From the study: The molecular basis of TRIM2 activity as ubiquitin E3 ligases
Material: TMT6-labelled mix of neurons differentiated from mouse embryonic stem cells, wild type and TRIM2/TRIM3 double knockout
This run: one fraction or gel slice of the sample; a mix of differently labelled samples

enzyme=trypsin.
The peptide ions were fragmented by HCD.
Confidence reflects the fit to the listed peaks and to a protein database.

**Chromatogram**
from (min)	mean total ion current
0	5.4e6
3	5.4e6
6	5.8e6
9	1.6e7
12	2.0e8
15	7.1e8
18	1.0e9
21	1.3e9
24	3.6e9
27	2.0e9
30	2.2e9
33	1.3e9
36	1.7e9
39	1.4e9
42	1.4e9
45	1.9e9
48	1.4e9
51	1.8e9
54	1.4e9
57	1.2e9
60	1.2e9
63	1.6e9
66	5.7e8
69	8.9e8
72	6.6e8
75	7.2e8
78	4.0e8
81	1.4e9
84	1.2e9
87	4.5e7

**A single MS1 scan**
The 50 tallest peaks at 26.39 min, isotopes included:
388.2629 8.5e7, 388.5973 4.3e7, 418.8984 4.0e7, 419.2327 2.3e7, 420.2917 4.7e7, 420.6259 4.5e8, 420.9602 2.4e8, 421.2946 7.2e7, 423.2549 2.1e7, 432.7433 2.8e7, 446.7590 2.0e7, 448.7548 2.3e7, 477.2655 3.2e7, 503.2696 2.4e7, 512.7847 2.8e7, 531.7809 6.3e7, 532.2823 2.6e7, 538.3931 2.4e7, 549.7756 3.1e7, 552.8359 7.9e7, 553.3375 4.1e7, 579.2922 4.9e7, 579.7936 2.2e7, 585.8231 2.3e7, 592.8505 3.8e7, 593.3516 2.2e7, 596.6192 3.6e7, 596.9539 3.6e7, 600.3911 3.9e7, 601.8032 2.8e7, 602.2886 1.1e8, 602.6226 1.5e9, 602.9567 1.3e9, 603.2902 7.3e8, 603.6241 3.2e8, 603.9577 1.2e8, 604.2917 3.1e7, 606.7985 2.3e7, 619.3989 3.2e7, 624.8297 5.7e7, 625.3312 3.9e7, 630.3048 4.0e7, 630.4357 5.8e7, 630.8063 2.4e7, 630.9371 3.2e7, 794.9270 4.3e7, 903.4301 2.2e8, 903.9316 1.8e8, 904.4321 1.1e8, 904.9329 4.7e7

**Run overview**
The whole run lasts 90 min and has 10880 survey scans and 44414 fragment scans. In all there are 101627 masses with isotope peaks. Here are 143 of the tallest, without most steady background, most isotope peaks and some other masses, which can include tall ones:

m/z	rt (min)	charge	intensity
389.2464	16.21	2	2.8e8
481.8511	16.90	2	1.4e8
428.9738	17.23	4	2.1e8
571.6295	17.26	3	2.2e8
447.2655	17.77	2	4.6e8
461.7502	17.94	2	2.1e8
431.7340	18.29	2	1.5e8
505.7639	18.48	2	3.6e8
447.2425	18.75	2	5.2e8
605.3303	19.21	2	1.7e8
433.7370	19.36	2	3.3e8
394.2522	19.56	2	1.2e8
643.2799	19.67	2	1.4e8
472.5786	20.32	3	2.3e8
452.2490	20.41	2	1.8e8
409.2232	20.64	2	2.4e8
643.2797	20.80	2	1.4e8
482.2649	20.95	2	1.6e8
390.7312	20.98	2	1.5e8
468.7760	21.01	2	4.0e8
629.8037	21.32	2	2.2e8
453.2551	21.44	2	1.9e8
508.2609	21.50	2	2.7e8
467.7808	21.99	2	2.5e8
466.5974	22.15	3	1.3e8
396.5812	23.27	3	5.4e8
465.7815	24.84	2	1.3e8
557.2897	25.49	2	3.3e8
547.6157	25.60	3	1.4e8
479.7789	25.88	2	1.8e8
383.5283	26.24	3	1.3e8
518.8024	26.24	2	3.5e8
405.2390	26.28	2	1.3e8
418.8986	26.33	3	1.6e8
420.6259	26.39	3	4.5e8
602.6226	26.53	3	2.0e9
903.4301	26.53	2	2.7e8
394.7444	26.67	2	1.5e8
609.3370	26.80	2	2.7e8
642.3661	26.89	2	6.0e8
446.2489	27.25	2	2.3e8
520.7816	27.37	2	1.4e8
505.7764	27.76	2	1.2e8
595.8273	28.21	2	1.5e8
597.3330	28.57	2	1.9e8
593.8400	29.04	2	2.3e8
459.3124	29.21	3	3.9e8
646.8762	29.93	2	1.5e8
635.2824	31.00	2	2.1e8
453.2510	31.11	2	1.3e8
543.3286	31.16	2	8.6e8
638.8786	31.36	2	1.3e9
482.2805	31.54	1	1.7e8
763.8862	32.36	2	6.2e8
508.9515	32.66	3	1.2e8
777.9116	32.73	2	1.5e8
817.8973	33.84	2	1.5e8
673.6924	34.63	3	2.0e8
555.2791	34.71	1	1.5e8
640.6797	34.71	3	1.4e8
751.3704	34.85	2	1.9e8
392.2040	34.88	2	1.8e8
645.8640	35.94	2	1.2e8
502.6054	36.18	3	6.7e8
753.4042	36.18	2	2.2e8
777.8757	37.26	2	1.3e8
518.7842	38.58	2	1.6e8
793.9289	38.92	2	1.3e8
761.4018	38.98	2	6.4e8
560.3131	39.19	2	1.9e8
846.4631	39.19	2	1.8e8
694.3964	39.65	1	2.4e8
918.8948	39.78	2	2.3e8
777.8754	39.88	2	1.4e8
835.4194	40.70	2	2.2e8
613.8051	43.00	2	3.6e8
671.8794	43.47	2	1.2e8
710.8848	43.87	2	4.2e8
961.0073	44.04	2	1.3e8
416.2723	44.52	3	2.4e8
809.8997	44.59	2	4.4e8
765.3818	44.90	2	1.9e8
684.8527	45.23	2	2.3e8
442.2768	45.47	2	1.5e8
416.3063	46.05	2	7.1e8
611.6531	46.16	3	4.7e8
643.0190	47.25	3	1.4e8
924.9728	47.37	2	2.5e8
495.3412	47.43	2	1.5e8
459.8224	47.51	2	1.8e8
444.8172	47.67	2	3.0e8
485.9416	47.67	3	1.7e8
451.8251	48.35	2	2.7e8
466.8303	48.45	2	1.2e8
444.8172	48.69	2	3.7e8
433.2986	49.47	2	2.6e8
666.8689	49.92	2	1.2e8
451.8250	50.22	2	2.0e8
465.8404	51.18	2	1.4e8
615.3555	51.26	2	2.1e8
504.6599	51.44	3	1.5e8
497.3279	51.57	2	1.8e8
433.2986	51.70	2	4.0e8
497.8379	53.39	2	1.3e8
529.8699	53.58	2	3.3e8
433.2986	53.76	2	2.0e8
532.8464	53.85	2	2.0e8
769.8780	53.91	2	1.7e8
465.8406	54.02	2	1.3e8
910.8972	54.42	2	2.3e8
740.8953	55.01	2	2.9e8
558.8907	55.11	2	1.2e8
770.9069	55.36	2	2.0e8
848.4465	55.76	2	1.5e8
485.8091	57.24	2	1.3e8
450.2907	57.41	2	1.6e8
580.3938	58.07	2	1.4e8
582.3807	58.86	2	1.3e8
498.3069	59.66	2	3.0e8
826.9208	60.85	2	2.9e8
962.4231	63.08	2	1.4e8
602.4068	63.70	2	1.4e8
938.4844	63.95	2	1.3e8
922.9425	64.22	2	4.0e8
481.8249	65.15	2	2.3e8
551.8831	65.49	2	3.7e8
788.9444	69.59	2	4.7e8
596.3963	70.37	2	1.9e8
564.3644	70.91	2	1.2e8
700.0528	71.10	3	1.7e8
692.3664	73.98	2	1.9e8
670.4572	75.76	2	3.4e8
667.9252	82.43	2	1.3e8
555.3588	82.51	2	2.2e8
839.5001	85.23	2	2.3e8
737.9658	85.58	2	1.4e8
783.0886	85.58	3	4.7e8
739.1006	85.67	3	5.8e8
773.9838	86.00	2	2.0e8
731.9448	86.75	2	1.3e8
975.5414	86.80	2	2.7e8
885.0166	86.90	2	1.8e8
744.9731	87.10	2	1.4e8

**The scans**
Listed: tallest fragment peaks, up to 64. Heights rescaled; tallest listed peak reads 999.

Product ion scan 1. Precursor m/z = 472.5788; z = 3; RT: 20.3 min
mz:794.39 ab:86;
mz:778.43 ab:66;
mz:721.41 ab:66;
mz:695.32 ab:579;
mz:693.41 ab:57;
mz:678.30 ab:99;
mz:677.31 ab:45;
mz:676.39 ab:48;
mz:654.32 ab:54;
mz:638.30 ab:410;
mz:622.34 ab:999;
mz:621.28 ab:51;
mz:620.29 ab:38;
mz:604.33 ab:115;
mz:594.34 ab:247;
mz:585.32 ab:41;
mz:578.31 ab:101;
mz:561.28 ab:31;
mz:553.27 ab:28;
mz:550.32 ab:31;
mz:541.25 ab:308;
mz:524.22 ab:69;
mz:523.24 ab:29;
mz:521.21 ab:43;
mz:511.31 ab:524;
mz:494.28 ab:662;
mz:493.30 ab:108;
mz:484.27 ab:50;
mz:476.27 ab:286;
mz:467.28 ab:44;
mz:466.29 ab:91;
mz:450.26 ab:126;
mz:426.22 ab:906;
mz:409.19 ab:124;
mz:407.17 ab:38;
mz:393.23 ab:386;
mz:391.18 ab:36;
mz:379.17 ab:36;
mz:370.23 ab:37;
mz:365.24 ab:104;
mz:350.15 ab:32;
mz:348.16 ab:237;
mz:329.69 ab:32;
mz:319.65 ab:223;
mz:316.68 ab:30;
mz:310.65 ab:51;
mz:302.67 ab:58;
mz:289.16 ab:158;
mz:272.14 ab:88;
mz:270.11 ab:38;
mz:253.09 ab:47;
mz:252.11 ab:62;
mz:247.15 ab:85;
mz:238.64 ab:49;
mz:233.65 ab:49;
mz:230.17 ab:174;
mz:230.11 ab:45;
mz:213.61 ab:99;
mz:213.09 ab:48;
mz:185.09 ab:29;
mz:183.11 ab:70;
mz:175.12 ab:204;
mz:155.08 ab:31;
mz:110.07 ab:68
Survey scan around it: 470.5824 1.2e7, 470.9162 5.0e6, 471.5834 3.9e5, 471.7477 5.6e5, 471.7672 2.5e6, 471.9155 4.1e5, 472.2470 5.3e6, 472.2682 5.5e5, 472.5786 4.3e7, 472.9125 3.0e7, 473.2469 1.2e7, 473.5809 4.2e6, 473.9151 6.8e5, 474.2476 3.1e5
Sequence: (+229.16)-YTQVGPDHNR
Estimated confidence: secure, 99%
Other contenders: none
Source protein: ATP-dependent RNA helicase A (Dhx9, O70133)
Fragment assignments: 622.34: b3 | 426.22: y3 | 494.28: b2 | 695.32: y6 | 638.30: y5 | 393.23: b1 | 541.25: y4 | 476.27: b2-H2O | 594.34: a3 | 348.16: y6 2+ | 319.65: y5 2+ | 175.12: y1 | 230.17: whole tag | 289.16: y2 | 409.19: y3-NH3 | 604.33: b3-H2O | 365.24: a1 | 678.30: y6-NH3 | 213.61: y3 2+ | 466.29: a2 | 272.14: y2-NH3 | 794.39: y7 | 524.22: y4-NH3 | 110.07: immonium H | 778.43: b5 | 721.41: b4 | 252.11: internal-HN | 693.41: a4 | 621.28: y5-NH3 | 310.65: y5-H2O 2+ | 213.09: internal-PD | 253.09: internal-DH | 230.11: internal-TQ | 677.31: y6-H2O | 620.29: y5-H2O | 407.17: internal-GPDH | 350.15: internal-PDH | 155.08: internal-GP | 523.24: y4-H2O | 185.09: internal-PD-CO

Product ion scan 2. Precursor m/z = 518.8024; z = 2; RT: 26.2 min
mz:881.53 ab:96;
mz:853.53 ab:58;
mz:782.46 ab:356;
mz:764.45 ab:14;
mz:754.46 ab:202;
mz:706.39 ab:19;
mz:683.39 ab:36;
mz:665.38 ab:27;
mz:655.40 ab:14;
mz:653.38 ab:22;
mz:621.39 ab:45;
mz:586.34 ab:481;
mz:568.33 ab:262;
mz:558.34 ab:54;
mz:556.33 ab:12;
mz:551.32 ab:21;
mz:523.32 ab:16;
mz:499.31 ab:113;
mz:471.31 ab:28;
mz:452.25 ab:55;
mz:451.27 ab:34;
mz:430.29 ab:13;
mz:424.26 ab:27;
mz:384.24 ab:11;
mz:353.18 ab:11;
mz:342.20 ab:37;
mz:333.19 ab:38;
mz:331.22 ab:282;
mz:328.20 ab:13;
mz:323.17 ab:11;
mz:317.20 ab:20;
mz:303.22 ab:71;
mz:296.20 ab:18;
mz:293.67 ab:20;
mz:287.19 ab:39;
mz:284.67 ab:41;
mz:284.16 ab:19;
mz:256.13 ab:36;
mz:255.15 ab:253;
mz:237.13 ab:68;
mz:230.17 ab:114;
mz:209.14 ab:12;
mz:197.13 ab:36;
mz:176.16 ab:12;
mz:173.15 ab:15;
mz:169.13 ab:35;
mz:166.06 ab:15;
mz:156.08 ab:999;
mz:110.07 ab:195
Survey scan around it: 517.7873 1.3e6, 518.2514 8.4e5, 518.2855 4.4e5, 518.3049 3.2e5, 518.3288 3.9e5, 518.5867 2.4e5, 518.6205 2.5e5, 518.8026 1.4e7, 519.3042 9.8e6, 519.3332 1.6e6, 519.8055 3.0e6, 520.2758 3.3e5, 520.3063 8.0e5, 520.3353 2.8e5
Sequence: (+229.16)-TPASPVVH
Estimated confidence: secure, 99%
Other contenders: none
Source protein: Heterogeneous nuclear ribonucleoprotein L (Hnrnpl, Q8R081)
Fragment assignments: 156.08: y1 | 586.34: b4 | 782.46: b6 | 331.22: b1 | 568.33: b4-H2O | 255.15: y2 | 754.46: a6 | 110.07: immonium H | 230.17: whole tag | 499.31: b3 | 881.53: b7 | 303.22: a1 | 237.13: y2-H2O | 853.53: a7 | 452.25: internal-PASPV | 558.34: a4 | 256.13: internal-PAS | 683.39: b5 | 197.13: internal-PV | 169.13: internal-PV-CO | 451.27: y4 | 471.31: a3 | 665.38: b5-H2O | 551.32: internal-PASPVV | 706.39: y7 | 284.16: internal-SPV | 296.20: internal-PVV | 655.40: a5 | 764.45: b6-H2O | 353.18: internal-PASP

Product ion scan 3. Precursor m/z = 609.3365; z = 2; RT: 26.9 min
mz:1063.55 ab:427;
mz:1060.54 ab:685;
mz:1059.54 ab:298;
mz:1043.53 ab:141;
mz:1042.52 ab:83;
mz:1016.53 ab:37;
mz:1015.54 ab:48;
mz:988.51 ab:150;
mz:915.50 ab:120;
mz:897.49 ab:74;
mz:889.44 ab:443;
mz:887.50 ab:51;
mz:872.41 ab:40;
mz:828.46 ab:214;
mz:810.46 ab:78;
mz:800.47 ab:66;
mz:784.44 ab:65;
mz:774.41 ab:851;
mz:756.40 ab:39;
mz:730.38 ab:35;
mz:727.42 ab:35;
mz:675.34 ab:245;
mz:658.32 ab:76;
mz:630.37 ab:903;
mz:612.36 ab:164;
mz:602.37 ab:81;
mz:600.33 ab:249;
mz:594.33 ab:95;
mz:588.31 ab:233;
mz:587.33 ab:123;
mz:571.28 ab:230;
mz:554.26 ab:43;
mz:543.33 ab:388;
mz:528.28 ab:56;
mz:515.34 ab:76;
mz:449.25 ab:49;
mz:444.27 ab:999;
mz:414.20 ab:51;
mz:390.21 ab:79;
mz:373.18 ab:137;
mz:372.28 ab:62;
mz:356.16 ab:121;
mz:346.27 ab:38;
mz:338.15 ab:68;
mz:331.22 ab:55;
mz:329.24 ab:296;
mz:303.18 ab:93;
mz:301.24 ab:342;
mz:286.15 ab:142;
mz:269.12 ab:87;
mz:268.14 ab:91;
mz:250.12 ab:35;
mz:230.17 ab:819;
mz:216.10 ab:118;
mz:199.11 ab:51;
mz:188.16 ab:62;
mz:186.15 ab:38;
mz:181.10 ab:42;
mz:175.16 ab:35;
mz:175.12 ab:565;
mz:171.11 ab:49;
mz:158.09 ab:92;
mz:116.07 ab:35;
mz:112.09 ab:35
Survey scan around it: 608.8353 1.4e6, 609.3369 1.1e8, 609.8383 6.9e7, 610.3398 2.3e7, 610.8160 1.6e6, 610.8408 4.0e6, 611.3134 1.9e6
Sequence: (+229.16)-VDVSPTSQR
Estimated confidence: secure, 99%
Other contenders: none
Source protein: Aconitate hydratase, mitochondrial (Aco2, Q99KI0)
Fragment assignments: 444.27: b2 | 630.37: b4 | 774.41: y7 | 230.17: whole tag | 175.12: y1 | 889.44: y8 | 543.33: b3 | 301.24: a1 | 329.24: b1 | 600.33: prec-H2O 2+ | 675.34: y6 | 588.31: y5 | 571.28: y5-NH3 | 828.46: b6 | 612.36: b4-H2O | 286.15: y2-NH3 | 373.18: y3-NH3 | 915.50: b7 | 216.10: internal-SQ | 303.18: y2 | 158.09: y1-NH3 | 602.37: a4 | 390.21: y3 | 810.46: b6-H2O | 658.32: y6-NH3 | 515.34: a3 | 897.49: b7-H2O | 800.47: a6 | 199.11: internal-PT | 414.20: internal-PTSQ | 887.50: a7 | 171.11: internal-PT-CO | 181.10: internal-PT-H2O | 872.41: y8-NH3 | 756.40: y7-H2O | 112.09: immonium R-NH3 | 727.42: b5

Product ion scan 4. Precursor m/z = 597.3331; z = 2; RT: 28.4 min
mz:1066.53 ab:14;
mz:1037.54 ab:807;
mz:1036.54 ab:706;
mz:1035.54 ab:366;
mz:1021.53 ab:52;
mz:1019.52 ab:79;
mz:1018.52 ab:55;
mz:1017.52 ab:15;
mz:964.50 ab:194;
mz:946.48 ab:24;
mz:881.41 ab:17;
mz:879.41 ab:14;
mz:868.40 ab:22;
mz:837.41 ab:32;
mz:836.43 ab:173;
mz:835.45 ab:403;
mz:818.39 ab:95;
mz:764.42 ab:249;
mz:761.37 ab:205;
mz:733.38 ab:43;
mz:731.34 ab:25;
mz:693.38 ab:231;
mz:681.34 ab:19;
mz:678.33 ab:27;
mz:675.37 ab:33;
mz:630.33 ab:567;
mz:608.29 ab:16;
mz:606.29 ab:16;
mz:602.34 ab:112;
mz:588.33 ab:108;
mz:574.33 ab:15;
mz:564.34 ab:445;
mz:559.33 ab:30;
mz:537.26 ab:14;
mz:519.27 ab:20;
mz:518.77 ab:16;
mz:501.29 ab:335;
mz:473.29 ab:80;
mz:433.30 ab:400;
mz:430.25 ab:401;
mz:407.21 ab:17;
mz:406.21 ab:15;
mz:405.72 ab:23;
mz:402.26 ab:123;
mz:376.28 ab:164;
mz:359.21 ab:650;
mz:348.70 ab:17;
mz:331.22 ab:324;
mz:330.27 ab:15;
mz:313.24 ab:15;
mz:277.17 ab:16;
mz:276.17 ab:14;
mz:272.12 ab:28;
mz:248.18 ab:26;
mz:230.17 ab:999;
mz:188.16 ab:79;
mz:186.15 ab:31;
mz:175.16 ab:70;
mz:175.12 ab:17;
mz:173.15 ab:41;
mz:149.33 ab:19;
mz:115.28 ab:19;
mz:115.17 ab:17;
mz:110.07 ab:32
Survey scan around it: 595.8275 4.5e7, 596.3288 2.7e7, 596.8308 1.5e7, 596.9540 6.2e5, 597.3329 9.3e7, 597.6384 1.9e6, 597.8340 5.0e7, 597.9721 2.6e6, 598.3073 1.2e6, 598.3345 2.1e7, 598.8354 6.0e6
Sequence: (+229.16)-EAAEMGK(+229.16)
Estimated confidence: secure, 99%
Other contenders: none
Source protein: Elongation factor 1-alpha 1 (Eef1a1, P10126) (or a close relative)
Fragment assignments: 230.17: whole tag | 359.21: b1 | 630.33: b4 | 564.34: y3 | 835.45: y6 | 430.25: b2 | 433.30: y2 | 501.29: b3 | 331.22: a1 | 764.42: y5 | 693.38: y4 | 761.37: b5 | 376.28: y1 | 402.26: a2 | 602.34: a4 | 588.33: prec-H2O 2+ | 818.39: b6 | 473.29: a3 | 733.38: a5 | 675.37: y4-H2O | 272.12: internal-AAE

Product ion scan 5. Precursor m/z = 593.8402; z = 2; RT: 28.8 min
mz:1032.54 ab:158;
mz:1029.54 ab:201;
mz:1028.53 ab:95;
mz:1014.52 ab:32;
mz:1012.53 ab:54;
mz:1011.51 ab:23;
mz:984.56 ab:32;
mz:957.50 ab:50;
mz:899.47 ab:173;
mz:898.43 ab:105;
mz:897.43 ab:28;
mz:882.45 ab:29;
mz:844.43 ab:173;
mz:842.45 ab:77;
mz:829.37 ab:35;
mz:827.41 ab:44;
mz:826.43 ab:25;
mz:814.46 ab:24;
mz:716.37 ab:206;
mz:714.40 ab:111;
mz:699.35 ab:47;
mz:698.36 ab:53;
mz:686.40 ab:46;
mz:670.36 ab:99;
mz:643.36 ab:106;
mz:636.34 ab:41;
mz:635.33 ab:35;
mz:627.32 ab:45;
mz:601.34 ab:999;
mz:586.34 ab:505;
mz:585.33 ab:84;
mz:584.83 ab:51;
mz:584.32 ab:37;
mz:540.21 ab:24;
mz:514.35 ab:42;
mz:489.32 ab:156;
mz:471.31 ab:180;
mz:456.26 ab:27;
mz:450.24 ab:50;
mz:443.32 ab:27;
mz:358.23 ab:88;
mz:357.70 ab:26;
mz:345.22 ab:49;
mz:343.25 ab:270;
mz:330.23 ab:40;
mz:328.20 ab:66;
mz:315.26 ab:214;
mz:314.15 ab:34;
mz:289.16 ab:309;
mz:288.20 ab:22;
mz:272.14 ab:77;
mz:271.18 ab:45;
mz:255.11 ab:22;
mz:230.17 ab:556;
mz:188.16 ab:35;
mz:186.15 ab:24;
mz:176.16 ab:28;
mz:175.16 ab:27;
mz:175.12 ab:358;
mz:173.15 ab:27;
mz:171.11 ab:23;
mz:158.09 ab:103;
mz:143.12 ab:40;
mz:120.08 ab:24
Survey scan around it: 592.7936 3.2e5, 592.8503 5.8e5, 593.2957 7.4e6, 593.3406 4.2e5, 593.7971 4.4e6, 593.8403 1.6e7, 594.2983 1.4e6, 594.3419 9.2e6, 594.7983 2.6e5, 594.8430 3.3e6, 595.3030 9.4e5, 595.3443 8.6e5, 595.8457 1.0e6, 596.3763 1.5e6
Sequence: (+229.16)-IQN(+0.98)GAQGIR
Estimated confidence: secure, 99%
Other contenders: none
Source protein: Heterogeneous nuclear ribonucleoprotein H (Hnrnph1, O35737)
Fragment assignments: 601.34: y6 | 230.17: whole tag | 586.34: b3 | 175.12: y1 | 343.25: b1 | 315.26: a1 | 716.37: y7 | 471.31: b2 | 844.43: y8 | 899.47: b7 | 714.40: b5 | 643.36: b4 | 158.09: y1-NH3 | 585.33: prec-NH3 2+ | 842.45: b6 | 328.20: y3-NH3 | 584.83: prec-H2O 2+ | 345.22: y3 | 699.35: y7-NH3 | 686.40: a5 | 271.18: y2-NH3 | 827.41: y8-NH3 | 143.12: internal-GI-CO | 584.32: y6-NH3 | 314.15: internal-GAQG | 882.45: b7-NH3 | 456.26: y4-NH3 | 443.32: a2 | 814.46: a6 | 171.11: internal-GI | 288.20: y2

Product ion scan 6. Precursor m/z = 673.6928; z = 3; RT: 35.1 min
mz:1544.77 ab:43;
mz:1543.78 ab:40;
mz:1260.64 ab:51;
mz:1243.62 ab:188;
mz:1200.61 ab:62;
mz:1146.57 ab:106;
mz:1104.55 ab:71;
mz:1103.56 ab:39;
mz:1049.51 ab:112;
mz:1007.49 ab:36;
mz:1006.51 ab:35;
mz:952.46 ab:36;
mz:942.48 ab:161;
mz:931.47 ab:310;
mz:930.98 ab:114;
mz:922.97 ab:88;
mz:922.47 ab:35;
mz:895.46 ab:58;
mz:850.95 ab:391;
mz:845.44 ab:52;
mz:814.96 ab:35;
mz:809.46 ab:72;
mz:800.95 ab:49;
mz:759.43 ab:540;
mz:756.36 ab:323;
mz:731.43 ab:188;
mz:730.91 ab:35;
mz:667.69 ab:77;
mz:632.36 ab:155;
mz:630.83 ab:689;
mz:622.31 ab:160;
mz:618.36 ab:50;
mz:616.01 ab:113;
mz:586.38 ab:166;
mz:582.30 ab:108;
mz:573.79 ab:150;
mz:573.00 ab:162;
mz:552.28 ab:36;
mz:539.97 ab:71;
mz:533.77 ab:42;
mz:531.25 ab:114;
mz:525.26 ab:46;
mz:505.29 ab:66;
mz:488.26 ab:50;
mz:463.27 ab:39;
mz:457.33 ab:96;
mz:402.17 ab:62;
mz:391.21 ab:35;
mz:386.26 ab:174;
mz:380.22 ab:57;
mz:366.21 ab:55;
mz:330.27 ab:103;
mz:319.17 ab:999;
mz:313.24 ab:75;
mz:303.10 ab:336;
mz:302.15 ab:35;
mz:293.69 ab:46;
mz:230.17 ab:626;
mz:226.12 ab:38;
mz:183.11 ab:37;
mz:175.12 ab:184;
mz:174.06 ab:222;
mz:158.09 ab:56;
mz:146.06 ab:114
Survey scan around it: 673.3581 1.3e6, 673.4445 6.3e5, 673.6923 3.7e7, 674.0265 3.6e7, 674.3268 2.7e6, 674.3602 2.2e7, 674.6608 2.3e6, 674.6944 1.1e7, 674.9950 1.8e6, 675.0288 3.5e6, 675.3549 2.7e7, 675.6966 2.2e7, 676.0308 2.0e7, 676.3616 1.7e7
Sequence: (+42.01)-MEVK(+229.16)PPPGRPQPDSGR
Estimated confidence: secure, 99%
Other contenders: none
Source protein: Heterogeneous nuclear ribonucleoprotein A3 (Hnrnpa3, Q8BG05)
Fragment assignments: 319.17: y3 | 630.83: y12 2+ | 230.17: whole tag | 759.43: b4 | 850.95: b13 2+ | 303.10: b2 | 756.36: y7 | 174.06: b1 | 731.43: a4 | 1243.62: y12-NH3 | 175.12: y1 | 586.38: internal-EVK(+229.16) | 573.00: y14 3+ | 622.31: y12-NH3 2+ | 632.36: b9 2+ | 573.79: y11-NH3 2+ | 531.25: y5 | 146.06: a1 | 616.01: y15 3+ | 1049.51: y10-NH3 | 582.30: y11 2+ | 1146.57: y11-NH3 | 457.33: internal-VK(+229.16) | 667.69: prec-H2O 3+ | 809.46: y13 2+ | 539.97: y13 3+ | 505.29: internal-PPPGR | 402.17: b3 | 380.22: b4 2+ | 158.09: y1-NH3 | 1260.64: y12 | 800.95: y13-NH3 2+ | 525.26: y10-NH3 2+ | 533.77: y10 2+ | 226.12: internal-PQ | 952.46: y9-NH3 | 302.15: y3-NH3

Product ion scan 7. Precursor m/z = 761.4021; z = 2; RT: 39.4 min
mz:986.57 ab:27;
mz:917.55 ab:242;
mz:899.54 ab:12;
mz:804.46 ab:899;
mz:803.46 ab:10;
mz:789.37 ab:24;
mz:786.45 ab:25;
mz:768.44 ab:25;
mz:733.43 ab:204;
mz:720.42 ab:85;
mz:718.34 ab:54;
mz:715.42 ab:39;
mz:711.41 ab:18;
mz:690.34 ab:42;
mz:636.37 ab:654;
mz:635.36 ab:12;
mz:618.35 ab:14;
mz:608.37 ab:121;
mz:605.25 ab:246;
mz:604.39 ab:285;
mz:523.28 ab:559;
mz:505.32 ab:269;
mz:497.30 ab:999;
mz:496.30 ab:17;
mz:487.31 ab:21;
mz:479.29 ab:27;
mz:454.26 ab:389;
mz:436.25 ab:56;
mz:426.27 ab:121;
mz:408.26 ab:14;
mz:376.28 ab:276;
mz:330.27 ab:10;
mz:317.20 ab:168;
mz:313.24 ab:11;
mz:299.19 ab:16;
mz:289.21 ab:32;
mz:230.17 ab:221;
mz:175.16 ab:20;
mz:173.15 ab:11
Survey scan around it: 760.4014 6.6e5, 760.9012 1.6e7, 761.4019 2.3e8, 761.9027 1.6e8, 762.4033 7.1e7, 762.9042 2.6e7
Sequence: (+229.16)-SHC(+47.98)IAEVEK(+229.16)
Estimated confidence: probable, 90%
Other contenders: none
Source protein: Albumin (ALB, P02769, Bos taurus), a common contaminant
Fragment assignments: 804.46: y5 | 454.26: b2 | 604.39: y3 | 376.28: y1 | 505.32: y2 | 605.25: b3 | 917.55: y6 | 230.17: whole tag | 733.43: y4 | 317.20: b1 | 426.27: a2 | 436.25: b2-H2O | 718.34: b4 | 690.34: a4 | 715.42: y4-H2O | 289.21: a1 | 786.45: y5-H2O | 789.37: b5 | 487.31: y2-H2O | 899.54: y6-H2O

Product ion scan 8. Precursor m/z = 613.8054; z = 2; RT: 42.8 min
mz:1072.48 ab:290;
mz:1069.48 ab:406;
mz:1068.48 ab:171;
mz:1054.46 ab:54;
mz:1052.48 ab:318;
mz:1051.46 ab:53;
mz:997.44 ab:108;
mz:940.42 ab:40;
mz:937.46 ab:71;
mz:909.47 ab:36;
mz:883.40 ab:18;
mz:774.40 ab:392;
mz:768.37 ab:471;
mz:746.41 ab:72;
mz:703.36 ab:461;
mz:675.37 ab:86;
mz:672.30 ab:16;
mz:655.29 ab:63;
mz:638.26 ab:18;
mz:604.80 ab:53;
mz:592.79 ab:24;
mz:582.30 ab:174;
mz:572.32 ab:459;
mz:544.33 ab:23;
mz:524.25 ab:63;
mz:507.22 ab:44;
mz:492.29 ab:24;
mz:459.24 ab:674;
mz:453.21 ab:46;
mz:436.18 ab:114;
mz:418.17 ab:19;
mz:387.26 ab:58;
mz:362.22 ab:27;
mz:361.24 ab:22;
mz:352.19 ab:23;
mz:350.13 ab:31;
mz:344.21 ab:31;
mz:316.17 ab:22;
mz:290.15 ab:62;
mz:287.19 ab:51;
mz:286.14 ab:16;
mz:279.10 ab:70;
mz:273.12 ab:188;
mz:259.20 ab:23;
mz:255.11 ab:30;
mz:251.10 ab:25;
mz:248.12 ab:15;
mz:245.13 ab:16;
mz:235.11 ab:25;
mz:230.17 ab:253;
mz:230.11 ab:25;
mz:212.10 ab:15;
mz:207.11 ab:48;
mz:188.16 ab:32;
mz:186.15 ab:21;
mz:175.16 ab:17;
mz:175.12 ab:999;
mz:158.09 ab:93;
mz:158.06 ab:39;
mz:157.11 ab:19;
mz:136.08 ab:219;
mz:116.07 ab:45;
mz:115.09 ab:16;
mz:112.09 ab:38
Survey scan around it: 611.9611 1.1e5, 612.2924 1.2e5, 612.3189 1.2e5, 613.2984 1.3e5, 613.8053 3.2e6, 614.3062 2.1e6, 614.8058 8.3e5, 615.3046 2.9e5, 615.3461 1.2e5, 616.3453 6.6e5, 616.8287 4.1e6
Sequence: (+229.16)-GGDLMAYDR
Estimated confidence: secure, 99%
Other contenders: none
Source protein: Heterogeneous nuclear ribonucleoprotein K (Hnrnpk, P61979)
Fragment assignments: 175.12: y1 | 459.24: b3 | 768.37: y6 | 703.36: b5 | 572.32: b4 | 774.40: b6 | 1052.48: b8 | 230.17: whole tag | 136.08: immonium Y | 273.12: y2-NH3 | 436.18: y3-NH3 | 158.09: y1-NH3 | 675.37: a5 | 746.41: a6 | 937.46: b7 | 279.10: internal-YD | 655.29: y5 | 524.25: y4 | 290.15: y2 | 604.80: prec-H2O 2+ | 287.19: b1 | 207.11: internal-AY-CO | 453.21: y3 | 507.22: y4-NH3 | 940.42: y8 | 112.09: immonium R-NH3 | 909.47: a7 | 344.21: b2 | 350.13: internal-AYD | 235.11: internal-AY | 251.10: internal-YD-CO | 544.33: a4 | 259.20: a1 | 316.17: internal-LMA | 157.11: y1-H2O | 883.40: y7 | 638.26: y5-NH3 | 245.13: internal-LM | 286.14: internal-GDL

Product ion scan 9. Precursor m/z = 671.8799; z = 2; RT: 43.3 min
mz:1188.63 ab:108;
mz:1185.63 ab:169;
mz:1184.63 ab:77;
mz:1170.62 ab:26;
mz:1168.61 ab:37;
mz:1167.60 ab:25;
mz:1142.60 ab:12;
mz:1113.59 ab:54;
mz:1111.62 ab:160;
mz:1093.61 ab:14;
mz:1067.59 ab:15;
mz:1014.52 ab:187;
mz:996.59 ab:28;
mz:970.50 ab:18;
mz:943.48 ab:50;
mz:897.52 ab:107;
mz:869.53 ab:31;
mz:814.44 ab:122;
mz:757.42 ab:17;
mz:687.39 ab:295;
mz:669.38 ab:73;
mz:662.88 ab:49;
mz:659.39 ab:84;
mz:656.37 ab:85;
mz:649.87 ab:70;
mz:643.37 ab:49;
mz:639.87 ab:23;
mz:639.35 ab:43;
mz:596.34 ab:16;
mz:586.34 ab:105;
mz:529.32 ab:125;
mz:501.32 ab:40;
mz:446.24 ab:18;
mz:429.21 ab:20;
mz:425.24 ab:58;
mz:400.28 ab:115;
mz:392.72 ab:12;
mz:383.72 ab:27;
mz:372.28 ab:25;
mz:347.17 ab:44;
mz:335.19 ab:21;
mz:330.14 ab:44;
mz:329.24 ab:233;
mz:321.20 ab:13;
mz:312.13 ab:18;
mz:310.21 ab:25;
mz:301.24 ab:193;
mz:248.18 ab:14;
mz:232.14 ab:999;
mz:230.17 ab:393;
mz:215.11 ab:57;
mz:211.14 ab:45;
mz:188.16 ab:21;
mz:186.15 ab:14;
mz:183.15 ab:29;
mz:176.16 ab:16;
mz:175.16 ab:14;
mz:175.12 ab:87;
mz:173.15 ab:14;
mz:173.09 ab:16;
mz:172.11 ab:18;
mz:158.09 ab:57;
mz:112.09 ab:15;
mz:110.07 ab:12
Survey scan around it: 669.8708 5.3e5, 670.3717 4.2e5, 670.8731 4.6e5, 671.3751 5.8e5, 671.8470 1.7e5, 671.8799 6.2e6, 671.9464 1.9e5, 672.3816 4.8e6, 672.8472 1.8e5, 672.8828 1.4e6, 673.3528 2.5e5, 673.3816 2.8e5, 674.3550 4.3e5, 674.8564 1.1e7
Sequence: (+229.16)-VAEGTPLVDGR
Estimated confidence: secure, 99%
Other contenders: none
Source protein: Delta(14)-sterol reductase LBR (Lbr, Q3U9G9)
Fragment assignments: 232.14: y2 | 230.17: whole tag | 687.39: b5 | 329.24: b1 | 301.24: a1 | 1014.52: y10 | 1111.62: b9 | 529.32: b3 | 814.44: y8 | 400.28: b2 | 897.52: b7 | 586.34: b4 | 175.12: y1 | 656.37: y6 | 659.39: a5 | 669.38: b5-H2O | 425.24: internal-PLVD | 215.11: y2-NH3 | 158.09: y1-NH3 | 943.48: y9 | 662.88: prec-H2O 2+ | 211.14: internal-PL | 347.17: y3 | 330.14: y3-NH3 | 639.35: y6-NH3 | 501.32: a3 | 869.53: a7 | 183.15: internal-PL-CO | 996.59: b8 | 372.28: a2 | 310.21: internal-PLV | 429.21: y4-NH3 | 446.24: y4 | 757.42: y7 | 112.09: immonium R-NH3 | 1093.61: b9-H2O

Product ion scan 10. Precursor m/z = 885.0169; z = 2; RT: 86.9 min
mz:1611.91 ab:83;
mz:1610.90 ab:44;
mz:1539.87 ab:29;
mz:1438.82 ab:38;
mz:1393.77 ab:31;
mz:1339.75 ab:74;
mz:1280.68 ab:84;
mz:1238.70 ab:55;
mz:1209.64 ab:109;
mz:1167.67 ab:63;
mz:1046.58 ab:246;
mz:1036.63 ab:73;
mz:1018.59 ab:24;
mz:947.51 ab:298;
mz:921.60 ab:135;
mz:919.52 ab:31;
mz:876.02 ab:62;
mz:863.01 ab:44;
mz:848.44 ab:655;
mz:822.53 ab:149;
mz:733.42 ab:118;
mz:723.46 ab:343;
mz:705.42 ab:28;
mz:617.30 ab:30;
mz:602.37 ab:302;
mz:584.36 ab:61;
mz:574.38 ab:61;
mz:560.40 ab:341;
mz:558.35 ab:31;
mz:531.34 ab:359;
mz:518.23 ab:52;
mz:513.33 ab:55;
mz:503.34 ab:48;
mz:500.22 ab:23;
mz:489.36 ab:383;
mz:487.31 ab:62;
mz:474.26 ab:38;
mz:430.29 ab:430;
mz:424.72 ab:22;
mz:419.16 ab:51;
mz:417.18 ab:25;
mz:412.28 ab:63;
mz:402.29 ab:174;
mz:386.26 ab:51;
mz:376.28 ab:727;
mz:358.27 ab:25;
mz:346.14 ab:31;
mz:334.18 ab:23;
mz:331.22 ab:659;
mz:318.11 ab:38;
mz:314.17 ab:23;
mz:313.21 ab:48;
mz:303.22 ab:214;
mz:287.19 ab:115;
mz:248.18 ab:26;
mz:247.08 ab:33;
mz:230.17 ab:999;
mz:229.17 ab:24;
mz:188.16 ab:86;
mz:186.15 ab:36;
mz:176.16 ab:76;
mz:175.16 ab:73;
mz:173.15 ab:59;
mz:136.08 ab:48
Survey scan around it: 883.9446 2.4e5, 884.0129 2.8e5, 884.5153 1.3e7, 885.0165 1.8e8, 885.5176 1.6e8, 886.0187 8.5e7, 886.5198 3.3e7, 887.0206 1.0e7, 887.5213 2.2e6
Sequence: (+229.16)-TVTAMDVVYALK(+229.16)
Estimated confidence: secure, 99%
Other contenders: none
Source protein: Histone H4 (H4c1, P62806)
Fragment assignments: 230.17: whole tag | 376.28: y1 | 331.22: b1 | 848.44: b6 | 430.29: b2 | 489.36: y2 | 531.34: b3 | 723.46: y4 | 560.40: y3 | 602.37: b4 | 947.51: b7 | 1046.58: b8 | 303.22: a1 | 402.29: a2 | 822.53: y5 | 921.60: y6 | 733.42: b5 | 1209.64: b9 | 1280.68: b10 | 1339.75: y10 | 1036.63: y7 | 412.28: b2-H2O | 1167.67: y8 | 876.02: prec-H2O 2+ | 574.38: a4 | 584.36: b4-H2O | 513.33: b3-H2O | 1238.70: y9 | 419.16: internal-TAMD | 503.34: a3 | 136.08: immonium Y | 318.11: internal-AMD | 1438.82: y11 | 247.08: internal-MD | 1393.77: b11 | 919.52: a7 | 346.14: internal-MDV | 705.42: a5 | 417.18: internal-AMDV | 358.27: y1-H2O | 1018.59: a8 | 314.17: internal-DVV | 334.18: internal-VYA

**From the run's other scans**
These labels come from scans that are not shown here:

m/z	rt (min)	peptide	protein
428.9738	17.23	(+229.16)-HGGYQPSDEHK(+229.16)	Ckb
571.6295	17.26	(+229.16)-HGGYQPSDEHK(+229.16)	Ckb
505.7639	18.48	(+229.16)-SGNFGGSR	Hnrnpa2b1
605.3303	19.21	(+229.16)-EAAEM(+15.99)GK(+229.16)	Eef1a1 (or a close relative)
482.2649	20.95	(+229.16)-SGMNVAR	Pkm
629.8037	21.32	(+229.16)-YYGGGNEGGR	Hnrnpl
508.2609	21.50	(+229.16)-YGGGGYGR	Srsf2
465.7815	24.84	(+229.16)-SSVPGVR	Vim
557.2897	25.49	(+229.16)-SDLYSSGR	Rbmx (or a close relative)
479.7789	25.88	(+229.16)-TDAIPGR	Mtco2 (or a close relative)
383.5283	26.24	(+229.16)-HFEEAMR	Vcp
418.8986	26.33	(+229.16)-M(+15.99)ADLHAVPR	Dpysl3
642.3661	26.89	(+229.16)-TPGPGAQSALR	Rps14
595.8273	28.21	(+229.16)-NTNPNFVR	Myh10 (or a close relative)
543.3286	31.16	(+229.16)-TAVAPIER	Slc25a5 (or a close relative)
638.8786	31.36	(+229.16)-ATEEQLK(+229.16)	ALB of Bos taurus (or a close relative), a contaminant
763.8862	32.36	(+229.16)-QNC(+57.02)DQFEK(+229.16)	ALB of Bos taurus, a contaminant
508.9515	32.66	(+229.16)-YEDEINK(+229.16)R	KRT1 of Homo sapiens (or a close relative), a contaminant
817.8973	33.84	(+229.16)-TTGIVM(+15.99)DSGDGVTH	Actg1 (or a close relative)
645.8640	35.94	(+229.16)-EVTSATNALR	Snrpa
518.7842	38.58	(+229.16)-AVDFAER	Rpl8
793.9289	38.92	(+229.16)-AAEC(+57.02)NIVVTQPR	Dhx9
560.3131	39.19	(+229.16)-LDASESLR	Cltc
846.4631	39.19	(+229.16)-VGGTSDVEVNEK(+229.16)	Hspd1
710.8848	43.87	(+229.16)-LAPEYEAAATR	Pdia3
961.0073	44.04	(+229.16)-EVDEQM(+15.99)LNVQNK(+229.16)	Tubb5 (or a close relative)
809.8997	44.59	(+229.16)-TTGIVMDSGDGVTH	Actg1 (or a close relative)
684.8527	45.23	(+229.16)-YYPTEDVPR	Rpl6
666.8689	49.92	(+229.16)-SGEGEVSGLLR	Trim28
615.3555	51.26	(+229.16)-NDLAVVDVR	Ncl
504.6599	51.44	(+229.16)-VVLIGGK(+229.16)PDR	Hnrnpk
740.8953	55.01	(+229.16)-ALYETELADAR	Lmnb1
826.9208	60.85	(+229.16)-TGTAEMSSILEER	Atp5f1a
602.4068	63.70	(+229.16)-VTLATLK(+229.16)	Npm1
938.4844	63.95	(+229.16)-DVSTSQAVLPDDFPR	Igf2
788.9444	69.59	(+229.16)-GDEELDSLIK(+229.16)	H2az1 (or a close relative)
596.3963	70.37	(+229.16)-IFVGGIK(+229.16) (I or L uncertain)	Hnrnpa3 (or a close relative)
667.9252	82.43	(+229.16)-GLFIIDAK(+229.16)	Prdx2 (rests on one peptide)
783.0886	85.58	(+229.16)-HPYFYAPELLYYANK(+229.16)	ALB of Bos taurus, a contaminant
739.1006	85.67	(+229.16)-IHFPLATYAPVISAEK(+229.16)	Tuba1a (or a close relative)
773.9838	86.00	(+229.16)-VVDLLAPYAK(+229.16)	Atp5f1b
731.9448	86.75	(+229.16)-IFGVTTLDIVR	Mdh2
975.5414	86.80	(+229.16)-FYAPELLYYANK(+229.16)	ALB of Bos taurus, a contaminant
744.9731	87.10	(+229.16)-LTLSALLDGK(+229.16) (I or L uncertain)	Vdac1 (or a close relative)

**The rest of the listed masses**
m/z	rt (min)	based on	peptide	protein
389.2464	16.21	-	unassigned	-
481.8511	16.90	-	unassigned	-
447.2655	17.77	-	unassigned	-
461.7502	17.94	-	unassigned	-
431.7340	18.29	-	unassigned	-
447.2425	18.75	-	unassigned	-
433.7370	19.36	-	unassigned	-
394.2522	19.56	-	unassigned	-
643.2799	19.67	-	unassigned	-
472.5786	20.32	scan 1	(+229.16)-YTQVGPDHNR	Dhx9
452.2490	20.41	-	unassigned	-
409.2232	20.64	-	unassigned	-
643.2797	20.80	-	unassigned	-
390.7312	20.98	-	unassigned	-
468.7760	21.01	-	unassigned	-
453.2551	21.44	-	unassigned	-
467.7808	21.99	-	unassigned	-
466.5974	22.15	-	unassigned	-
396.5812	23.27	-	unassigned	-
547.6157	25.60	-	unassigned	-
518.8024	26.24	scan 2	(+229.16)-TPASPVVH	Hnrnpl
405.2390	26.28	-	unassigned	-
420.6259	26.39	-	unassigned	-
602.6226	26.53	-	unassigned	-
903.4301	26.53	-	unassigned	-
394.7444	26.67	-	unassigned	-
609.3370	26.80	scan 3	(+229.16)-VDVSPTSQR	Aco2
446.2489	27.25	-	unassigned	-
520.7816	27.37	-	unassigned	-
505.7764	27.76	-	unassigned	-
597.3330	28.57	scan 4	(+229.16)-EAAEMGK(+229.16)	Eef1a1 (or a close relative)
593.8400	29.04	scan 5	(+229.16)-IQN(+0.98)GAQGIR	Hnrnph1
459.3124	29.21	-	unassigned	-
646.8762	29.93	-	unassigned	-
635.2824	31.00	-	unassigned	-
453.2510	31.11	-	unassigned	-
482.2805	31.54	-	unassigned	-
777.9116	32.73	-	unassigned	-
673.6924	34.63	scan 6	(+42.01)-MEVK(+229.16)PPPGRPQPDSGR	Hnrnpa3
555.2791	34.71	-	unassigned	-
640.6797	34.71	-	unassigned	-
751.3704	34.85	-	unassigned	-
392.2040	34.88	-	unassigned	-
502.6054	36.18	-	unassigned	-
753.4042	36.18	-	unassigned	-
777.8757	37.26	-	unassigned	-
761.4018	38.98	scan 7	(+229.16)-SHC(+47.98)IAEVEK(+229.16)	ALB of Bos taurus, a contaminant
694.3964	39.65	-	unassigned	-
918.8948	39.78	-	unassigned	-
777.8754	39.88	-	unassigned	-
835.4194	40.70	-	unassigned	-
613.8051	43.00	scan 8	(+229.16)-GGDLMAYDR	Hnrnpk
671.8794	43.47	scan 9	(+229.16)-VAEGTPLVDGR	Lbr
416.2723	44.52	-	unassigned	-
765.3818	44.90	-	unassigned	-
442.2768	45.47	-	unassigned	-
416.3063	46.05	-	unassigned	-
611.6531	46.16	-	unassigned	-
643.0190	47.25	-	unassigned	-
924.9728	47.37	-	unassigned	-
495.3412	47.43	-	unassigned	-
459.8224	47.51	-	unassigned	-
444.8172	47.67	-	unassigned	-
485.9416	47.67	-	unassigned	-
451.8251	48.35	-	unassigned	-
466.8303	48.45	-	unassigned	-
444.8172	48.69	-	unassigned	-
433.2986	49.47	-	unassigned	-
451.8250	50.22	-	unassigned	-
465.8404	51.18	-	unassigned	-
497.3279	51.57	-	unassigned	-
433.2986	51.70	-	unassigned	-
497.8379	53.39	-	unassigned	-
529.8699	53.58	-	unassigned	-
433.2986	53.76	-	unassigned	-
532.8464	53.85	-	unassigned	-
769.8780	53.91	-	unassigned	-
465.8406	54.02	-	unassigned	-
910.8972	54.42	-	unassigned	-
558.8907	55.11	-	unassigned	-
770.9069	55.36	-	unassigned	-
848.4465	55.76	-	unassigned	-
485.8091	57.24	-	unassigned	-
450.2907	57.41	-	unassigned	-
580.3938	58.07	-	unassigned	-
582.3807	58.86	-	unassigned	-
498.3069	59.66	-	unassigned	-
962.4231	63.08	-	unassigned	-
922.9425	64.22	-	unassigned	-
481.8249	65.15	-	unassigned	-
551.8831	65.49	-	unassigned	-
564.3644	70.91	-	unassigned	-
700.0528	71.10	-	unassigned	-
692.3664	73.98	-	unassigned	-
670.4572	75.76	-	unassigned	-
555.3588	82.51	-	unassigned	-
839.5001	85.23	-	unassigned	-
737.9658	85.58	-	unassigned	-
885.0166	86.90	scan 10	(+229.16)-TVTAMDVVYALK(+229.16)	H4c1

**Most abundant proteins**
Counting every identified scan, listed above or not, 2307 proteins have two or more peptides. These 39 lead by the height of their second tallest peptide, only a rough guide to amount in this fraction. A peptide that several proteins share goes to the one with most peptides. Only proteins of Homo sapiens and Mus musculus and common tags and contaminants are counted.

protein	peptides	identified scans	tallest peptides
Albumin (ALB, P02769, Bos taurus), a common contaminant	44	61	1.3e9 6.4e8 6.2e8
Histone H2B type 1-F/J/L (H2bc7, P10853) (or a close relative)	8	14	1.3e9 5.7e8 3.9e7
Heterogeneous nuclear ribonucleoprotein L (Hnrnpl, Q8R081)	12	30	3.5e8 2.2e8 1.2e8
Heterogeneous nuclear ribonucleoprotein A3 (Hnrnpa3, Q8BG05)	11	18	2.0e8 1.9e8 5.8e7
Myosin-10 (Myh10, Q61879)	31	45	2.6e8 1.5e8 5.3e7
Heterogeneous nuclear ribonucleoprotein K (Hnrnpk, P61979)	15	22	3.6e8 1.5e8 7.4e7
60 kDa heat shock protein, mitochondrial (Hspd1, P63038)	11	14	1.8e8 1.4e8 8.8e7
ATP-dependent RNA helicase A (Dhx9, O70133)	17	24	2.3e8 1.3e8 9.6e7
Lamin-B1 (Lmnb1, P14733)	14	25	2.9e8 1.2e8 6.6e7
Elongation factor 1-alpha 1 (Eef1a1, P10126) (or a close relative)	15	21	1.9e8 1.2e8 4.6e7
Non-selective voltage-gated ion channel VDAC1 (Vdac1, Q60932)	11	14	1.4e8 1.2e8 2.0e7
Aconitate hydratase, mitochondrial (Aco2, Q99KI0)	13	14	2.7e8 1.1e8 7.7e7
Transitional endoplasmic reticulum ATPase (Vcp, Q01853)	12	13	1.3e8 1.1e8 4.3e7
Small ribosomal subunit protein uS11 (Rps14, P62264)	3	6	6.0e8 9.9e7 1.0e6
Heterogeneous nuclear ribonucleoprotein H (Hnrnph1, O35737)	9	11	2.3e8 9.6e7 2.7e7
Nucleophosmin (Npm1, Q61937)	7	11	1.4e8 9.5e7 4.9e7
Calreticulin (Calr, P14211)	8	8	1.1e8 9.5e7 7.1e6
ATP synthase F(1) complex catalytic subunit beta, mitochondrial (Atp5f1b, P56480)	10	12	2.0e8 9.3e7 8.0e7
Heterogeneous nuclear ribonucleoprotein M (Hnrnpm, Q9D0E1)	18	26	1.1e8 8.9e7 7.8e7
ADP/ATP translocase 2 (Slc25a5, P51881)	11	12	8.6e8 8.7e7 7.1e7
Elongation factor 2 (Eef2, P58252)	11	18	1.0e8 8.3e7 2.4e7
Heterogeneous nuclear ribonucleoproteins A2/B1 (Hnrnpa2b1, O88569)	7	9	3.6e8 8.2e7 7.5e6
Transcription intermediary factor 1-beta (Trim28, Q62318)	12	17	1.2e8 8.1e7 1.3e7
Actin, cytoplasmic 2 (Actg1, P63260)	19	33	4.4e8 7.9e7 6.7e7
Large ribosomal subunit protein uL22 (Rpl17, Q9CPR4)	3	7	9.0e7 7.8e7 1.7e6
Neural cell adhesion molecule 1 (Ncam1, P13595)	13	14	8.2e7 7.5e7 4.4e7
Polypyrimidine tract-binding protein 2 (Ptbp2, Q91Z31)	8	10	8.3e7 7.5e7 2.1e7
Heat shock protein HSP 90-beta (Hsp90ab1, P11499)	24	28	9.7e7 7.2e7 2.1e7
Chromobox protein homolog 1 (Cbx1, P83917)	5	6	1.1e8 7.0e7 1.8e6
Vimentin (Vim, P20152)	11	14	1.3e8 6.6e7 4.2e7
Large ribosomal subunit protein eL6 (Rpl6, P47911)	6	7	2.3e8 6.6e7 6.2e6
Cofilin-1 (Cfl1, P18760)	7	9	1.2e8 6.4e7 4.7e7
Prelamin-A/C (Lmna, P48678)	9	12	1.1e8 6.2e7 4.1e7
Keratin, type I cytoskeletal 10 (KRT10, P13645, Homo sapiens), a common contaminant	8	9	1.6e8 6.1e7 2.5e7
Sodium/potassium-transporting ATPase subunit alpha-1 (Atp1a1, Q8VDN2)	10	11	7.5e7 6.0e7 5.9e7
Lamina-associated polypeptide 2, isoforms beta/delta/epsilon/gamma (Tmpo, Q61029)	15	17	8.3e7 5.7e7 4.1e7
Large ribosomal subunit protein uL1 (Rpl10a, P53026)	4	5	6.2e7 5.5e7 4.4e7
Protein disulfide-isomerase A4 (Pdia4, P08003)	6	13	9.6e7 5.4e7 2.4e7
Serine/arginine-rich splicing factor 6 (Srsf6, Q3TWW8)	5	6	1.1e8 5.2e7 5.1e7